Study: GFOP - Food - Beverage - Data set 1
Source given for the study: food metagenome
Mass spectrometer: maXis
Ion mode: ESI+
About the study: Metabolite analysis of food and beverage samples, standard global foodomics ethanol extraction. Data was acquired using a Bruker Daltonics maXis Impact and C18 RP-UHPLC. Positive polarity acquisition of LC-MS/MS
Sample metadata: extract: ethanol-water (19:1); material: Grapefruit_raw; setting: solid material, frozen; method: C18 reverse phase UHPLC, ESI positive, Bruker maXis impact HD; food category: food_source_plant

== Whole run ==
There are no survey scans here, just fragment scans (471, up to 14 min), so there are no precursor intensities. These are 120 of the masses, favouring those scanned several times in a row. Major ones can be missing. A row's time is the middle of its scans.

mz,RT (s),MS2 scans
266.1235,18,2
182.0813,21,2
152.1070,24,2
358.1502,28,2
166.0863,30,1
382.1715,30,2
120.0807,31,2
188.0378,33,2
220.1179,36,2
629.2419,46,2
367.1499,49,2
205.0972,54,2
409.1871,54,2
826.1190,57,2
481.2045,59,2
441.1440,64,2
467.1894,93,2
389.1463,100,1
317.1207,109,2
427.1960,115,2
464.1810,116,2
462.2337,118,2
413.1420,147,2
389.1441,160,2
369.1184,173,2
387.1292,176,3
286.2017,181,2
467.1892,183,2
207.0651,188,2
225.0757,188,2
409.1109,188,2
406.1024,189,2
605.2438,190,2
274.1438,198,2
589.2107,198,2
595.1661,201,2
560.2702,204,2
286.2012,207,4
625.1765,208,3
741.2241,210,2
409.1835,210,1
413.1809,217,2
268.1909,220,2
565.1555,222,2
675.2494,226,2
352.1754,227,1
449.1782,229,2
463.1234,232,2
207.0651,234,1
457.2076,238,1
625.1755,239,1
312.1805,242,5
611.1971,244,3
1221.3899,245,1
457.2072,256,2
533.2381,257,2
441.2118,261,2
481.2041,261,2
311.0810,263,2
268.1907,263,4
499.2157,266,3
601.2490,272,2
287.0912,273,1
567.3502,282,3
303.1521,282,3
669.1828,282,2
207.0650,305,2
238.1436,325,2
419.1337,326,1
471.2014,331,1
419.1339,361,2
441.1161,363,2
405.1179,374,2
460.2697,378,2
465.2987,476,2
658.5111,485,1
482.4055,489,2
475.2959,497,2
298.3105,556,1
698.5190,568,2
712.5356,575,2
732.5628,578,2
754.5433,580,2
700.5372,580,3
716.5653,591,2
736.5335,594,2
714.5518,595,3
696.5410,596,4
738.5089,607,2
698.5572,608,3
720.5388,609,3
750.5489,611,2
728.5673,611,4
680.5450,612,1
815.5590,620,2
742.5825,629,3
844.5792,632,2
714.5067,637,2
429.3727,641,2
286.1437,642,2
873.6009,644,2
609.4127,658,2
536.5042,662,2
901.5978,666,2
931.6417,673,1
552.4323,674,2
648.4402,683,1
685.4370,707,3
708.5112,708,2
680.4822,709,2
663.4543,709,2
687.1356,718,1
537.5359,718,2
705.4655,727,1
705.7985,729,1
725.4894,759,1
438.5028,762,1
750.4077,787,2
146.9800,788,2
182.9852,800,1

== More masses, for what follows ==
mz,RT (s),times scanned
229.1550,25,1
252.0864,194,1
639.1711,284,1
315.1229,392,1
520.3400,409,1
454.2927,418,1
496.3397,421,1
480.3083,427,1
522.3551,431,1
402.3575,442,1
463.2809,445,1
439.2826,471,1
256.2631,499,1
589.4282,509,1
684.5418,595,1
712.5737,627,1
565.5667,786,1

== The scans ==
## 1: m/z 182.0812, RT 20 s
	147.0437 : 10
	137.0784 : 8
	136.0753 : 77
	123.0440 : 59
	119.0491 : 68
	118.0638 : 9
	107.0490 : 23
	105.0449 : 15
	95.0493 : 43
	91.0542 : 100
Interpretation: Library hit: Tyrosine; C9H11NO3; [M+H]+; NC(Cc1ccc(O)cc1)C(=O)O. A positional isomer or stereoisomer could give the same spectrum. Belongs to Organic acids and derivatives > Carboxylic acids and derivatives.
Fragment ions:
91.0542 C7H7+ benzyl/tropylium
95.0493 C6H7O+
107.0490 C7H7O+ hydroxybenzyl
119.0491 C8H7O+
123.0440 C7H7O2+
136.0753 C8H10NO+ tyrosine immonium
147.0437 C9H7O2+

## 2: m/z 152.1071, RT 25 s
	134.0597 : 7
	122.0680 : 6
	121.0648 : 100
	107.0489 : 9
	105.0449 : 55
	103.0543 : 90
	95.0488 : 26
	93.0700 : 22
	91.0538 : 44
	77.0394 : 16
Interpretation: N-Methyltyramine, C9H13NO, [M+H]+, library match (level 2). SMILES CNCCc1ccc(O)cc1. Compound class: Benzenoids / Benzene and substituted derivatives.
Fragment ions:
77.0394 C6H5+ phenyl
91.0538 C7H7+ benzyl/tropylium
93.0700 C7H9+
95.0488 C6H7O+
103.0543 C8H7+
121.0648 C8H9O+

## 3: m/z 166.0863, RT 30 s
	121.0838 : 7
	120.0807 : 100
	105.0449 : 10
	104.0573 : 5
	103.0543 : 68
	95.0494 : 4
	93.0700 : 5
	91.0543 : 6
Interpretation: Phenylalanine, C9H11NO2, [M+H]+, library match (level 2). SMILES NC(Cc1ccccc1)C(=O)O Regioisomers cannot be ruled out by MS2. Class: Organic acids and derivatives / Carboxylic acids and derivatives.
Fragment ions:
91.0543 C7H7+ benzyl/tropylium
93.0700 C7H9+
95.0494 C6H7O+
103.0543 C8H7+
120.0807 C8H10N+ phenylalanine immonium

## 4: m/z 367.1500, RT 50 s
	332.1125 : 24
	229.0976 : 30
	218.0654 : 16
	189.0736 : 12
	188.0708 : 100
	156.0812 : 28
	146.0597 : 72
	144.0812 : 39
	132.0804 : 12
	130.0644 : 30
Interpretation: Level 3: C17H22N2O7 | [M+H]+ | 1-beta-D-Glucopyranosyl-L-tryptophan or isomer | NC(Cc1cn(C2OC(CO)C(O)C(O)C2O)c2ccccc12)C(=O)O.
Fragment ions:
130.0644 C9H8N+
132.0804 C9H10N+
144.0812 C10H10N+
146.0597 C9H8NO+
156.0812 C11H10N+
188.0708 C11H10NO2+
218.0654 C8H12NO6+
229.0976 C13H13N2O2+
332.1125 C17H18NO6+

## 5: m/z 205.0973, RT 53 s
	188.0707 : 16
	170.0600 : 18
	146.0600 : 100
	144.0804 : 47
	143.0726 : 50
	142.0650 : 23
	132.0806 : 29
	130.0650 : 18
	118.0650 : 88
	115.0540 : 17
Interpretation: Tryptophan, C11H12N2O2, [M+H]+, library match (level 2). SMILES NC(Cc1c[nH]c2ccccc12)C(=O)O.
Fragment ions:
115.0540 C9H7+
118.0650 C8H8N+
130.0650 C9H8N+ indolylmethyl (quinolinium)
132.0806 C9H10N+
142.0650 C10H8N+
143.0726 C10H9N+•
144.0804 C10H10N+
146.0600 C9H8NO+
170.0600 C11H8NO+
188.0707 C11H10NO2+

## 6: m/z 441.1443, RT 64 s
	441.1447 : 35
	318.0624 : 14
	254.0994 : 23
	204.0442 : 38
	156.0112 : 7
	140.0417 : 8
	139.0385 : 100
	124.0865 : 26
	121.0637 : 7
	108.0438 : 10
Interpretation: [M+H]+ of C18H24N4O7S, probably Cc1cc(C)nc(NS(=O)(=O)c2ccc(NC3OC(CO)C(O)C(O)C3O)cc2)n1. Estimated probability 0.73.
Fragment ions:
108.0438 C6H6NO+
124.0865 C6H10N3+
139.0385 C7H7O3+
156.0112 C6H6NO2S+
254.0994 C16H16NS+
318.0624 C10H14N4O6S+•
441.1447 precursor
Chance of each structure for C18H24N4O7S [M+H]+:
0.73 Cc1cc(C)nc(NS(=O)(=O)c2ccc(NC3OC(CO)C(O)C(O)C3O)cc2)n1
0.27 none of these

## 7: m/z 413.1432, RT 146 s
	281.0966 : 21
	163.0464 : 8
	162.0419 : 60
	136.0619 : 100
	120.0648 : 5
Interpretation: [M+H]+, C15H20N6O8, CC(O)C(NC(=O)Nc1ncnc2c1ncn2C1OC(CO)C(O)C1O)C(=O)O, N6-Threonylcarbamoyladenosine [level 2]. (Nucleosides, nucleotides, and analogues > Purine nucleosides).
Fragment ions:
120.0648 C4H10NO3+
136.0619 C5H6N5+ protonated adenine
162.0419 C6H4N5O+

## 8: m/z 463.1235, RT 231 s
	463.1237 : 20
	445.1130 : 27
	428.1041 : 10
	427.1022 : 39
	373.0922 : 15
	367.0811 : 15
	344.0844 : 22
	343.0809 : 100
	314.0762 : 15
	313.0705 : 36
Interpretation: [M+H]+ of C22H22O11. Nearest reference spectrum Scoparin, COc1cc(-c2cc(=O)c3c(O)cc(O)c(C4OC(CO)C(O)C(O)C4O)c3o2)ccc1O; the fit is partial, so an isomer is as likely. Alternative with the same formula: Isoscoparin (COc1cc(-c2cc(=O)c3c(O)c(C4OC(CO)C(O)C(O)C4O)c(O)cc3o2)ccc1O).
Fragment ions:
313.0705 C17H13O6+
343.0809 C18H15O7+
367.0811 C20H15O7+
373.0922 C19H17O8+
427.1022 C22H19O9+
445.1130 C22H21O10+
463.1237 precursor

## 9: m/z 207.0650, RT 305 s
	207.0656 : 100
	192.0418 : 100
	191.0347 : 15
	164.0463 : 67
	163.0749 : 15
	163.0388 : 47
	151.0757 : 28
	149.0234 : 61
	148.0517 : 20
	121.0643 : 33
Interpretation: [M+H]+, C11H10O4, c1c(OC)cc(OC)c2ccc(=O)oc12, Citropten [level 2] A positional isomer or stereoisomer could give the same spectrum. (Phenylpropanoids and polyketides > Coumarins and derivatives).
Fragment ions:
121.0643 C8H9O+
148.0517 C9H8O2+•
149.0234 C8H5O3+
151.0757 C9H11O2+
163.0388 C9H7O3+
163.0749 C10H11O2+
164.0463 C9H8O3+•
191.0347 C10H7O4+
192.0418 C10H8O4+•
207.0656 precursor

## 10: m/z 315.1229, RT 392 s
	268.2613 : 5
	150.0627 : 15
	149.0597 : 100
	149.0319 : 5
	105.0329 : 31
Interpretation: Tentatively Diethylene glycol dibenzoate, O=C(OCCOCCOC(=O)c1ccccc1)c1ccccc1 (C18H18O5, [M+H]+). Estimated probability 0.69.
Fragment ions:
105.0329 C7H5O+
149.0597 C9H9O2+
Chance of each structure for C18H18O5 [M+H]+:
0.69 Diethylene glycol dibenzoate, O=C(OCCOCCOC(=O)c1ccccc1)c1ccccc1
0.31 none of these

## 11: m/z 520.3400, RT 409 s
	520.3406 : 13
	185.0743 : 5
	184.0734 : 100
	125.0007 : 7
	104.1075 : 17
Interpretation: Fragments are those of a lysophosphatidylcholine. Mass fits LPC 18:2, C26H50NO7P, as [M+H]+. Double-bond position and branching are not determined.
Fragment ions:
104.1075 C5H14NO+
125.0007 C2H6O4P+
184.0734 C5H15NO4P+
520.3406 precursor

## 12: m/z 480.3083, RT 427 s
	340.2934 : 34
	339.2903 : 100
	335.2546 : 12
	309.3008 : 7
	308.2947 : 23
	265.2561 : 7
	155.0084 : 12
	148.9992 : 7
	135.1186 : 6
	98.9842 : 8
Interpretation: lysophosphatidylethanolamine; LPE 18:1; C23H46NO7P; [M+H]+.
Fragment ions:
98.9842 H4O4P+
148.9992 C4H6O4P+
308.2947 C20H38NO+
339.2903 C21H39O3+

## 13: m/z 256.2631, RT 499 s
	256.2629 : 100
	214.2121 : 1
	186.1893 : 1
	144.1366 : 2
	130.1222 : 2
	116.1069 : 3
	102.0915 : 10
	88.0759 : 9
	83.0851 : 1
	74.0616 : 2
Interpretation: Likely Palmitamide, CCCCCCCCCCCCCCCC(N)=O or a close isomer (C16H33NO, [M+H]+). Estimated probability 0.75. Likely class: Fatty Acyls.
Fragment ions:
83.0851 C6H11+
88.0759 C4H10NO+
102.0915 C5H12NO+
116.1069 C6H14NO+
130.1222 C7H16NO+
256.2629 precursor

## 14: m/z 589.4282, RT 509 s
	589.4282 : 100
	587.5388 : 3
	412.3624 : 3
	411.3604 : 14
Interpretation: [M+Na]+ of C30H62O9; a weak lead is CCCCCCCCCCCCCCOCCOCCOCCOCCOCCOCCOCCOCCO or something close to it. Estimated probability 0.52. Likely class: Organooxygen compounds. This ion alone may not settle the call.

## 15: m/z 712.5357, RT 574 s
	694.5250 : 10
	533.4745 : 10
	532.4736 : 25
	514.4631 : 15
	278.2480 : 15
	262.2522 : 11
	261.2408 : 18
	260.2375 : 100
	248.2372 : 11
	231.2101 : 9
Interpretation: A weak lead: HexCer 34:3;O3, C40H73NO9, [M+H]+. Estimated probability 0.60.
Fragment ions:
231.2101 C17H27+
248.2372 C17H30N+
260.2375 C18H30N+
262.2522 C18H32N+
278.2480 C18H32NO+
514.4631 C34H60NO2+
532.4736 C34H62NO3+
694.5250 C40H72NO8+

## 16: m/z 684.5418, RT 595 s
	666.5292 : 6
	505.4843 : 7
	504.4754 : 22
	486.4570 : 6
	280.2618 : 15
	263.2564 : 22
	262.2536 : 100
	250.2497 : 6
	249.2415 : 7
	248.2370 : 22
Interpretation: A weak lead: HexCer 33:2;O2, C39H73NO8, [M+H]+. Estimated probability 0.61.
Fragment ions:
248.2370 C17H30N+
262.2536 C18H32N+
666.5292 C39H72NO7+

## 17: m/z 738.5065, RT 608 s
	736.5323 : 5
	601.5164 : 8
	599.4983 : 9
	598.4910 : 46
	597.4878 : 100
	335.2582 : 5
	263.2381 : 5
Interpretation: phosphatidylethanolamine; PE 36:5; C41H72NO8P; [M+H]+. Sum composition; the individual chains are not resolved.
Fragment ions:
335.2582 C21H35O3+
597.4878 C39H65O4+

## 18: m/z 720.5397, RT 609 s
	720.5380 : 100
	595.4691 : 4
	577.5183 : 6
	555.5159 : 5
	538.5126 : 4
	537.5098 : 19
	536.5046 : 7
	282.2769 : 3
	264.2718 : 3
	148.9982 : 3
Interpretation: Likely the lipid HexCer 34:2;O2 (C40H75NO8, [M+Na]+). This scan alone may not settle the call. Estimated probability 0.72.
Fragment ions:
536.5046 C34H66NO3+
720.5380 precursor

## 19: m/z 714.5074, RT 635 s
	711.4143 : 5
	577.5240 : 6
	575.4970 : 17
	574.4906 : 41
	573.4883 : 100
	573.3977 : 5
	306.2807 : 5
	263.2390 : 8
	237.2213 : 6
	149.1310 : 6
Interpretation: phosphatidylethanolamine; PE 34:3; C39H72NO8P; [M+H]+. Sum composition; the individual chains are not resolved.
Fragment ions:
237.2213 C16H29O+
573.4883 C37H65O4+

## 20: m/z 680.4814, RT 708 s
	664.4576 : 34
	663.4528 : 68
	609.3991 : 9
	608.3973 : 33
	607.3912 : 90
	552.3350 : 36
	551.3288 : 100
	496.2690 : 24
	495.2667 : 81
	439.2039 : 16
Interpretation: [M+NH4]+ of C42H63O4P, probably Tris(2,4-di-tert-butylphenyl)phosphate, CC(C)(C)c1ccc(OP(=O)(Oc2ccc(C(C)(C)C)cc2C(C)(C)C)Oc2ccc(C(C)(C)C)cc2C(C)(C)C)c(C(C)(C)C)c1. Estimated probability 0.80. Likely class: Organic phosphoric acids and derivatives.
Fragment ions:
439.2039 C26H32O4P+
495.2667 C30H40O4P+
551.3288 C34H48O4P+
607.3912 C38H56O4P+
663.4528 C42H64O4P+
Chance of each structure for C42H63O4P [M+NH4]+:
0.80 Tris(2,4-di-tert-butylphenyl)phosphate, CC(C)(C)c1ccc(OP(=O)(Oc2ccc(C(C)(C)C)cc2C(C)(C)C)Oc2ccc(C(C)(C)C)cc2C(C)(C)C)c(C(C)(C)C)c1
0.20 none of these

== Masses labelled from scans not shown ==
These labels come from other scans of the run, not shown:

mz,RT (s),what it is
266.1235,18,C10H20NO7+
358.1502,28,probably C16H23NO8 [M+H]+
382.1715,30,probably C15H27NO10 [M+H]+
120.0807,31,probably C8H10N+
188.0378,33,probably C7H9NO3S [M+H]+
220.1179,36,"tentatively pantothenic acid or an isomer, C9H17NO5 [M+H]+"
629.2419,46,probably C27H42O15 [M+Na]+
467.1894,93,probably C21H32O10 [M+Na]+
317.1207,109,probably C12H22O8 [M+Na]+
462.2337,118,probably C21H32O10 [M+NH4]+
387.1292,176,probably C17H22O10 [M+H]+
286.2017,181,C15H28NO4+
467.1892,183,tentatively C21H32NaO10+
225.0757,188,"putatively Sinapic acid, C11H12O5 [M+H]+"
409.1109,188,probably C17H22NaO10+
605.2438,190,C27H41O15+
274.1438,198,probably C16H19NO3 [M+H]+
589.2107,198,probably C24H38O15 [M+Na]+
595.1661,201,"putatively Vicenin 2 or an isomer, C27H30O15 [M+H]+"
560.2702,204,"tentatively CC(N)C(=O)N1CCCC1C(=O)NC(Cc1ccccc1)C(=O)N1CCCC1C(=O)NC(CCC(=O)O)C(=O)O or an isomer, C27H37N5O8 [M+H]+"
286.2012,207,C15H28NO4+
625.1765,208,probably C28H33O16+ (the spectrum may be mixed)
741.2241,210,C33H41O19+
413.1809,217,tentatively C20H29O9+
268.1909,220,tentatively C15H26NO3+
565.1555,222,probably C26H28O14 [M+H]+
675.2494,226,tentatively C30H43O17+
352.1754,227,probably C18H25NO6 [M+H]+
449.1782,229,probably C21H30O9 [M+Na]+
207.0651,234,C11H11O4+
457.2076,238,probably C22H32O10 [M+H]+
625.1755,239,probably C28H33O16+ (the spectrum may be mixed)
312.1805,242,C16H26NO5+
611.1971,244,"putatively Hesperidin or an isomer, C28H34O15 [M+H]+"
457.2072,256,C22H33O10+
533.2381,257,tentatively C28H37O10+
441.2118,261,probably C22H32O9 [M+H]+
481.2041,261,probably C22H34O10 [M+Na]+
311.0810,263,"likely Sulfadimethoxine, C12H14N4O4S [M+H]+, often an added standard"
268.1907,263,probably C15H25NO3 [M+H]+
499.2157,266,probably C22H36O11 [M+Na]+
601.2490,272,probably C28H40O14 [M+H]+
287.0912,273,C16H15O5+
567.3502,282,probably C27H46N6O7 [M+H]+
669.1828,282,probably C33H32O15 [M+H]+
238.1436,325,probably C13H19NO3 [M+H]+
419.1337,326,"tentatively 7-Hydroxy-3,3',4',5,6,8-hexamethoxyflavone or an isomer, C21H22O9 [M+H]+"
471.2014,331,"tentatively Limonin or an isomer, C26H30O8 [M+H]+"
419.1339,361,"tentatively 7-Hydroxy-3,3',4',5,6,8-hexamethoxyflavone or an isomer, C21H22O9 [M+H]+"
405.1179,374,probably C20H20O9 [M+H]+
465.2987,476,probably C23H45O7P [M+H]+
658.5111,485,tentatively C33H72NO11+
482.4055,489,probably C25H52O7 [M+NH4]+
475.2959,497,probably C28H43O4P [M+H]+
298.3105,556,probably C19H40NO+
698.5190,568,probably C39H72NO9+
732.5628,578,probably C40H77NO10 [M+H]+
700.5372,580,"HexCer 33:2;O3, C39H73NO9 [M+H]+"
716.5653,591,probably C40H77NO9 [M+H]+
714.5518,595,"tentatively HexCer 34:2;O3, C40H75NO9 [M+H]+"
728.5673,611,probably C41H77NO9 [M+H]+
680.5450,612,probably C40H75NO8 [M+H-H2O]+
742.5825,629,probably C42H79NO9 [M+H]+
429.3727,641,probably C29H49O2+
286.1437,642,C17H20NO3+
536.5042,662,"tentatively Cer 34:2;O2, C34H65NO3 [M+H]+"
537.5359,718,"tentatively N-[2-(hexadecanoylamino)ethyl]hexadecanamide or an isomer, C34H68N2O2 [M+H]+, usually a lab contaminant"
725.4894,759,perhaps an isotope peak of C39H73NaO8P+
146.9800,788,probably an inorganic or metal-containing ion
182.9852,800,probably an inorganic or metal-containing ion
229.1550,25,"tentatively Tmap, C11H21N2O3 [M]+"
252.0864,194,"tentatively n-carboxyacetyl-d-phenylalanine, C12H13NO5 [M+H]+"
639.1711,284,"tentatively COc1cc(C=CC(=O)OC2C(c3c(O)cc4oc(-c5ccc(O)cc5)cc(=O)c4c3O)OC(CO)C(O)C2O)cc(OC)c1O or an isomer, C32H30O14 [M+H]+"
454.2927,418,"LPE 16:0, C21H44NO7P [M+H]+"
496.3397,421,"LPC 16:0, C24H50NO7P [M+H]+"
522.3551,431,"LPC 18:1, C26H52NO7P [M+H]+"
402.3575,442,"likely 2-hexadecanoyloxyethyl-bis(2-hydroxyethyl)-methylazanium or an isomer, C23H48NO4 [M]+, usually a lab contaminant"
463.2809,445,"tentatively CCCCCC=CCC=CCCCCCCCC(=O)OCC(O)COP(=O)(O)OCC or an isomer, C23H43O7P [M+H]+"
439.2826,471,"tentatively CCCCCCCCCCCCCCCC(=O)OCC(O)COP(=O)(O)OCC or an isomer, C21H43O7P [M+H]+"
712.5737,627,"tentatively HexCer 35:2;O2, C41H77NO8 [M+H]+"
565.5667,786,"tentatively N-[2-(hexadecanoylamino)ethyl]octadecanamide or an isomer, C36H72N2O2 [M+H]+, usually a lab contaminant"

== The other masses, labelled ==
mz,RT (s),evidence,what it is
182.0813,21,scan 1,"putatively Tyrosine, C9H11NO3 [M+H]+"
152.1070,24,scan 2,"putatively N-Methyltyramine, C9H13NO [M+H]+"
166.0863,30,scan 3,"putatively Phenylalanine, C9H11NO2 [M+H]+"
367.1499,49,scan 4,"tentatively 1-beta-D-Glucopyranosyl-L-tryptophan or an isomer, C17H22N2O7 [M+H]+"
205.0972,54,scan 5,"putatively Tryptophan, C11H12N2O2 [M+H]+"
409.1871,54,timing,probably [2M+H]+ of the molecule that gives 205.0972 (putatively Tryptophan)
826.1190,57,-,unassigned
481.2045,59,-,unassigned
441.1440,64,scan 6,"likely Cc1cc(C)nc(NS(=O)(=O)c2ccc(NC3OC(CO)C(O)C(O)C3O)cc2)n1, C18H24N4O7S [M+H]+"
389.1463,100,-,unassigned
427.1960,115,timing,probably [M+H-H2O]+ of the molecule that gives 462.2337 (C21H32O10)
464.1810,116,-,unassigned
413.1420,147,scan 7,"putatively N6-Threonylcarbamoyladenosine, C15H20N6O8 [M+H]+"
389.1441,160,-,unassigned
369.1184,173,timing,probably [M+H-H2O]+ of the molecule that gives 387.1292 (C17H22O10)
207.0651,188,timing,probably [M+H-H2O]+ of the molecule that gives 225.0757 (putatively Sinapic acid)
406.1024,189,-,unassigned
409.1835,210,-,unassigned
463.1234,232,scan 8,"tentatively Scoparin or an isomer, C22H22O11 [M+H]+"
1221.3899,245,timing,probably [2M+H]+ of the molecule that gives 611.1971 (putatively Hesperidin or an isomer)
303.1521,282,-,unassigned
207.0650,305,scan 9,"putatively Citropten, C11H10O4 [M+H]+"
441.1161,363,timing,"probably [M+Na]+ of the molecule that gives 419.1339 (tentatively 7-Hydroxy-3,3',4',5,6,8-hexamethoxyflavone or an isomer)"
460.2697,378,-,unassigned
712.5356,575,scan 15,"tentatively HexCer 34:3;O3, C40H73NO9 [M+H]+"
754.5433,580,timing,probably [M+Na]+ of the molecule that gives 732.5628 (C40H77NO10)
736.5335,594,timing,probably [M+Na]+ of the molecule that gives 714.5518 (tentatively HexCer 34:2;O3)
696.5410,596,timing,probably [M+H-H2O]+ of the molecule that gives 714.5518 (tentatively HexCer 34:2;O3)
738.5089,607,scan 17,"PE 36:5, C41H72NO8P [M+H]+"
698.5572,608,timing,probably [M+H]+ of the molecule that gives 720.5388 (likely HexCer 34:2;O2)
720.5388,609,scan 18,"likely HexCer 34:2;O2, C40H75NO8 [M+Na]+"
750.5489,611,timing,probably [M+Na]+ of the molecule that gives 728.5673 (C41H77NO9)
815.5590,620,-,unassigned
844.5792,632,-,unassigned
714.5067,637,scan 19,"PE 34:3, C39H72NO8P [M+H]+"
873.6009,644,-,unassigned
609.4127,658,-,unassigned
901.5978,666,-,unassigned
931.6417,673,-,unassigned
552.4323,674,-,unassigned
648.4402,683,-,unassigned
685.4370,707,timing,"probably [M+Na]+ of the molecule that gives 680.4822 (likely Tris(2,4-di-tert-butylphenyl)phosphate), usually a lab contaminant"
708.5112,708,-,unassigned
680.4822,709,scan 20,"likely Tris(2,4-di-tert-butylphenyl)phosphate, C42H63O4P [M+NH4]+, usually a lab contaminant"
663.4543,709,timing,"probably [M+H]+ of the molecule that gives 680.4822 (likely Tris(2,4-di-tert-butylphenyl)phosphate), usually a lab contaminant"
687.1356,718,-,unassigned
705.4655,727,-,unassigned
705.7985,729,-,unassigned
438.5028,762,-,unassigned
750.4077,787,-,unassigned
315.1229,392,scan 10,"tentatively Diethylene glycol dibenzoate, C18H18O5 [M+H]+, usually a lab contaminant"
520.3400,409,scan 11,"LPC 18:2, C26H50NO7P [M+H]+"
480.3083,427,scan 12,"LPE 18:1, C23H46NO7P [M+H]+"
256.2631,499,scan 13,"likely Palmitamide or an isomer, C16H33NO [M+H]+, usually a lab contaminant"
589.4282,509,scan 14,"tentatively CCCCCCCCCCCCCCOCCOCCOCCOCCOCCOCCOCCOCCO or an isomer, C30H62O9 [M+Na]+, usually a lab contaminant"
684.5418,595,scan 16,"tentatively HexCer 33:2;O2, C39H73NO8 [M+H]+"

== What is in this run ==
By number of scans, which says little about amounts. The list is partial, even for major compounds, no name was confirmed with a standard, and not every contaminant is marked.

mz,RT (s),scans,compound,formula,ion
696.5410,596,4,tentatively HexCer 34:2;O3,C40H75NO9,probably [M+H-H2O]+
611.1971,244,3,putatively Hesperidin or an isomer,C28H34O15,[M+H]+
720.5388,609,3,likely HexCer 34:2;O2,C40H75NO8,[M+Na]+
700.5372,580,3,HexCer 33:2;O3,C39H73NO9,[M+H]+
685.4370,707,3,"likely Tris(2,4-di-tert-butylphenyl)phosphate, usually a lab contaminant",C42H63O4P,probably [M+Na]+
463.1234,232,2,tentatively Scoparin or an isomer,C22H22O11,[M+H]+
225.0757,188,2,putatively Sinapic acid,C11H12O5,[M+H]+
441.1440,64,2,likely Cc1cc(C)nc(NS(=O)(=O)c2ccc(NC3OC(CO)C(O)C(O)C3O)cc2)n1,C18H24N4O7S,[M+H]+
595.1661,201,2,putatively Vicenin 2 or an isomer,C27H30O15,[M+H]+
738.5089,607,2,PE 36:5,C41H72NO8P,[M+H]+
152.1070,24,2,putatively N-Methyltyramine,C9H13NO,[M+H]+
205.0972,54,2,putatively Tryptophan,C11H12N2O2,[M+H]+
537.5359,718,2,"tentatively N-[2-(hexadecanoylamino)ethyl]hexadecanamide or an isomer, usually a lab contaminant",C34H68N2O2,[M+H]+
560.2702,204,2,tentatively CC(N)C(=O)N1CCCC1C(=O)NC(Cc1ccccc1)C(=O)N1CCCC1C(=O)NC(CCC(=O)O)C(=O)O or an isomer,C27H37N5O8,[M+H]+
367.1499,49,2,tentatively 1-beta-D-Glucopyranosyl-L-tryptophan or an isomer,C17H22N2O7,[M+H]+
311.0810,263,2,"likely Sulfadimethoxine, often an added standard",C12H14N4O4S,[M+H]+
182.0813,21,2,putatively Tyrosine,C9H11NO3,[M+H]+
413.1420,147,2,putatively N6-Threonylcarbamoyladenosine,C15H20N6O8,[M+H]+
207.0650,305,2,putatively Citropten,C11H10O4,[M+H]+
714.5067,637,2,PE 34:3,C39H72NO8P,[M+H]+
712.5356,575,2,tentatively HexCer 34:3;O3,C40H73NO9,[M+H]+
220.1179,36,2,tentatively pantothenic acid or an isomer,C9H17NO5,[M+H]+
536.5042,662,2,tentatively Cer 34:2;O2,C34H65NO3,[M+H]+
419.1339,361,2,"tentatively 7-Hydroxy-3,3',4',5,6,8-hexamethoxyflavone or an isomer",C21H22O9,[M+H]+
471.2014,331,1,tentatively Limonin or an isomer,C26H30O8,[M+H]+
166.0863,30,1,putatively Phenylalanine,C9H11NO2,[M+H]+
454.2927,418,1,LPE 16:0,C21H44NO7P,[M+H]+
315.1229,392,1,"tentatively Diethylene glycol dibenzoate, usually a lab contaminant",C18H18O5,[M+H]+
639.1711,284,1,tentatively COc1cc(C=CC(=O)OC2C(c3c(O)cc4oc(-c5ccc(O)cc5)cc(=O)c4c3O)OC(CO)C(O)C2O)cc(OC)c1O or an isomer,C32H30O14,[M+H]+
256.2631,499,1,"likely Palmitamide or an isomer, usually a lab contaminant",C16H33NO,[M+H]+
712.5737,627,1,tentatively HexCer 35:2;O2,C41H77NO8,[M+H]+
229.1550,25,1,tentatively Tmap,C11H21N2O3,[M]+
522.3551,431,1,LPC 18:1,C26H52NO7P,[M+H]+
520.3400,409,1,LPC 18:2,C26H50NO7P,[M+H]+
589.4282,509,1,"tentatively CCCCCCCCCCCCCCOCCOCCOCCOCCOCCOCCOCCOCCO or an isomer, usually a lab contaminant",C30H62O9,[M+Na]+
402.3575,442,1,"likely 2-hexadecanoyloxyethyl-bis(2-hydroxyethyl)-methylazanium or an isomer, usually a lab contaminant",C23H48NO4,[M]+
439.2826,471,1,tentatively CCCCCCCCCCCCCCCC(=O)OCC(O)COP(=O)(O)OCC or an isomer,C21H43O7P,[M+H]+
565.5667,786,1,"tentatively N-[2-(hexadecanoylamino)ethyl]octadecanamide or an isomer, usually a lab contaminant",C36H72N2O2,[M+H]+
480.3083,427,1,LPE 18:1,C23H46NO7P,[M+H]+
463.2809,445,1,tentatively CCCCCC=CCC=CCCCCCCCC(=O)OCC(O)COP(=O)(O)OCC or an isomer,C23H43O7P,[M+H]+
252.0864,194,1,tentatively n-carboxyacetyl-d-phenylalanine,C12H13NO5,[M+H]+
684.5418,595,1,tentatively HexCer 33:2;O2,C39H73NO8,[M+H]+
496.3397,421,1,LPC 16:0,C24H50NO7P,[M+H]+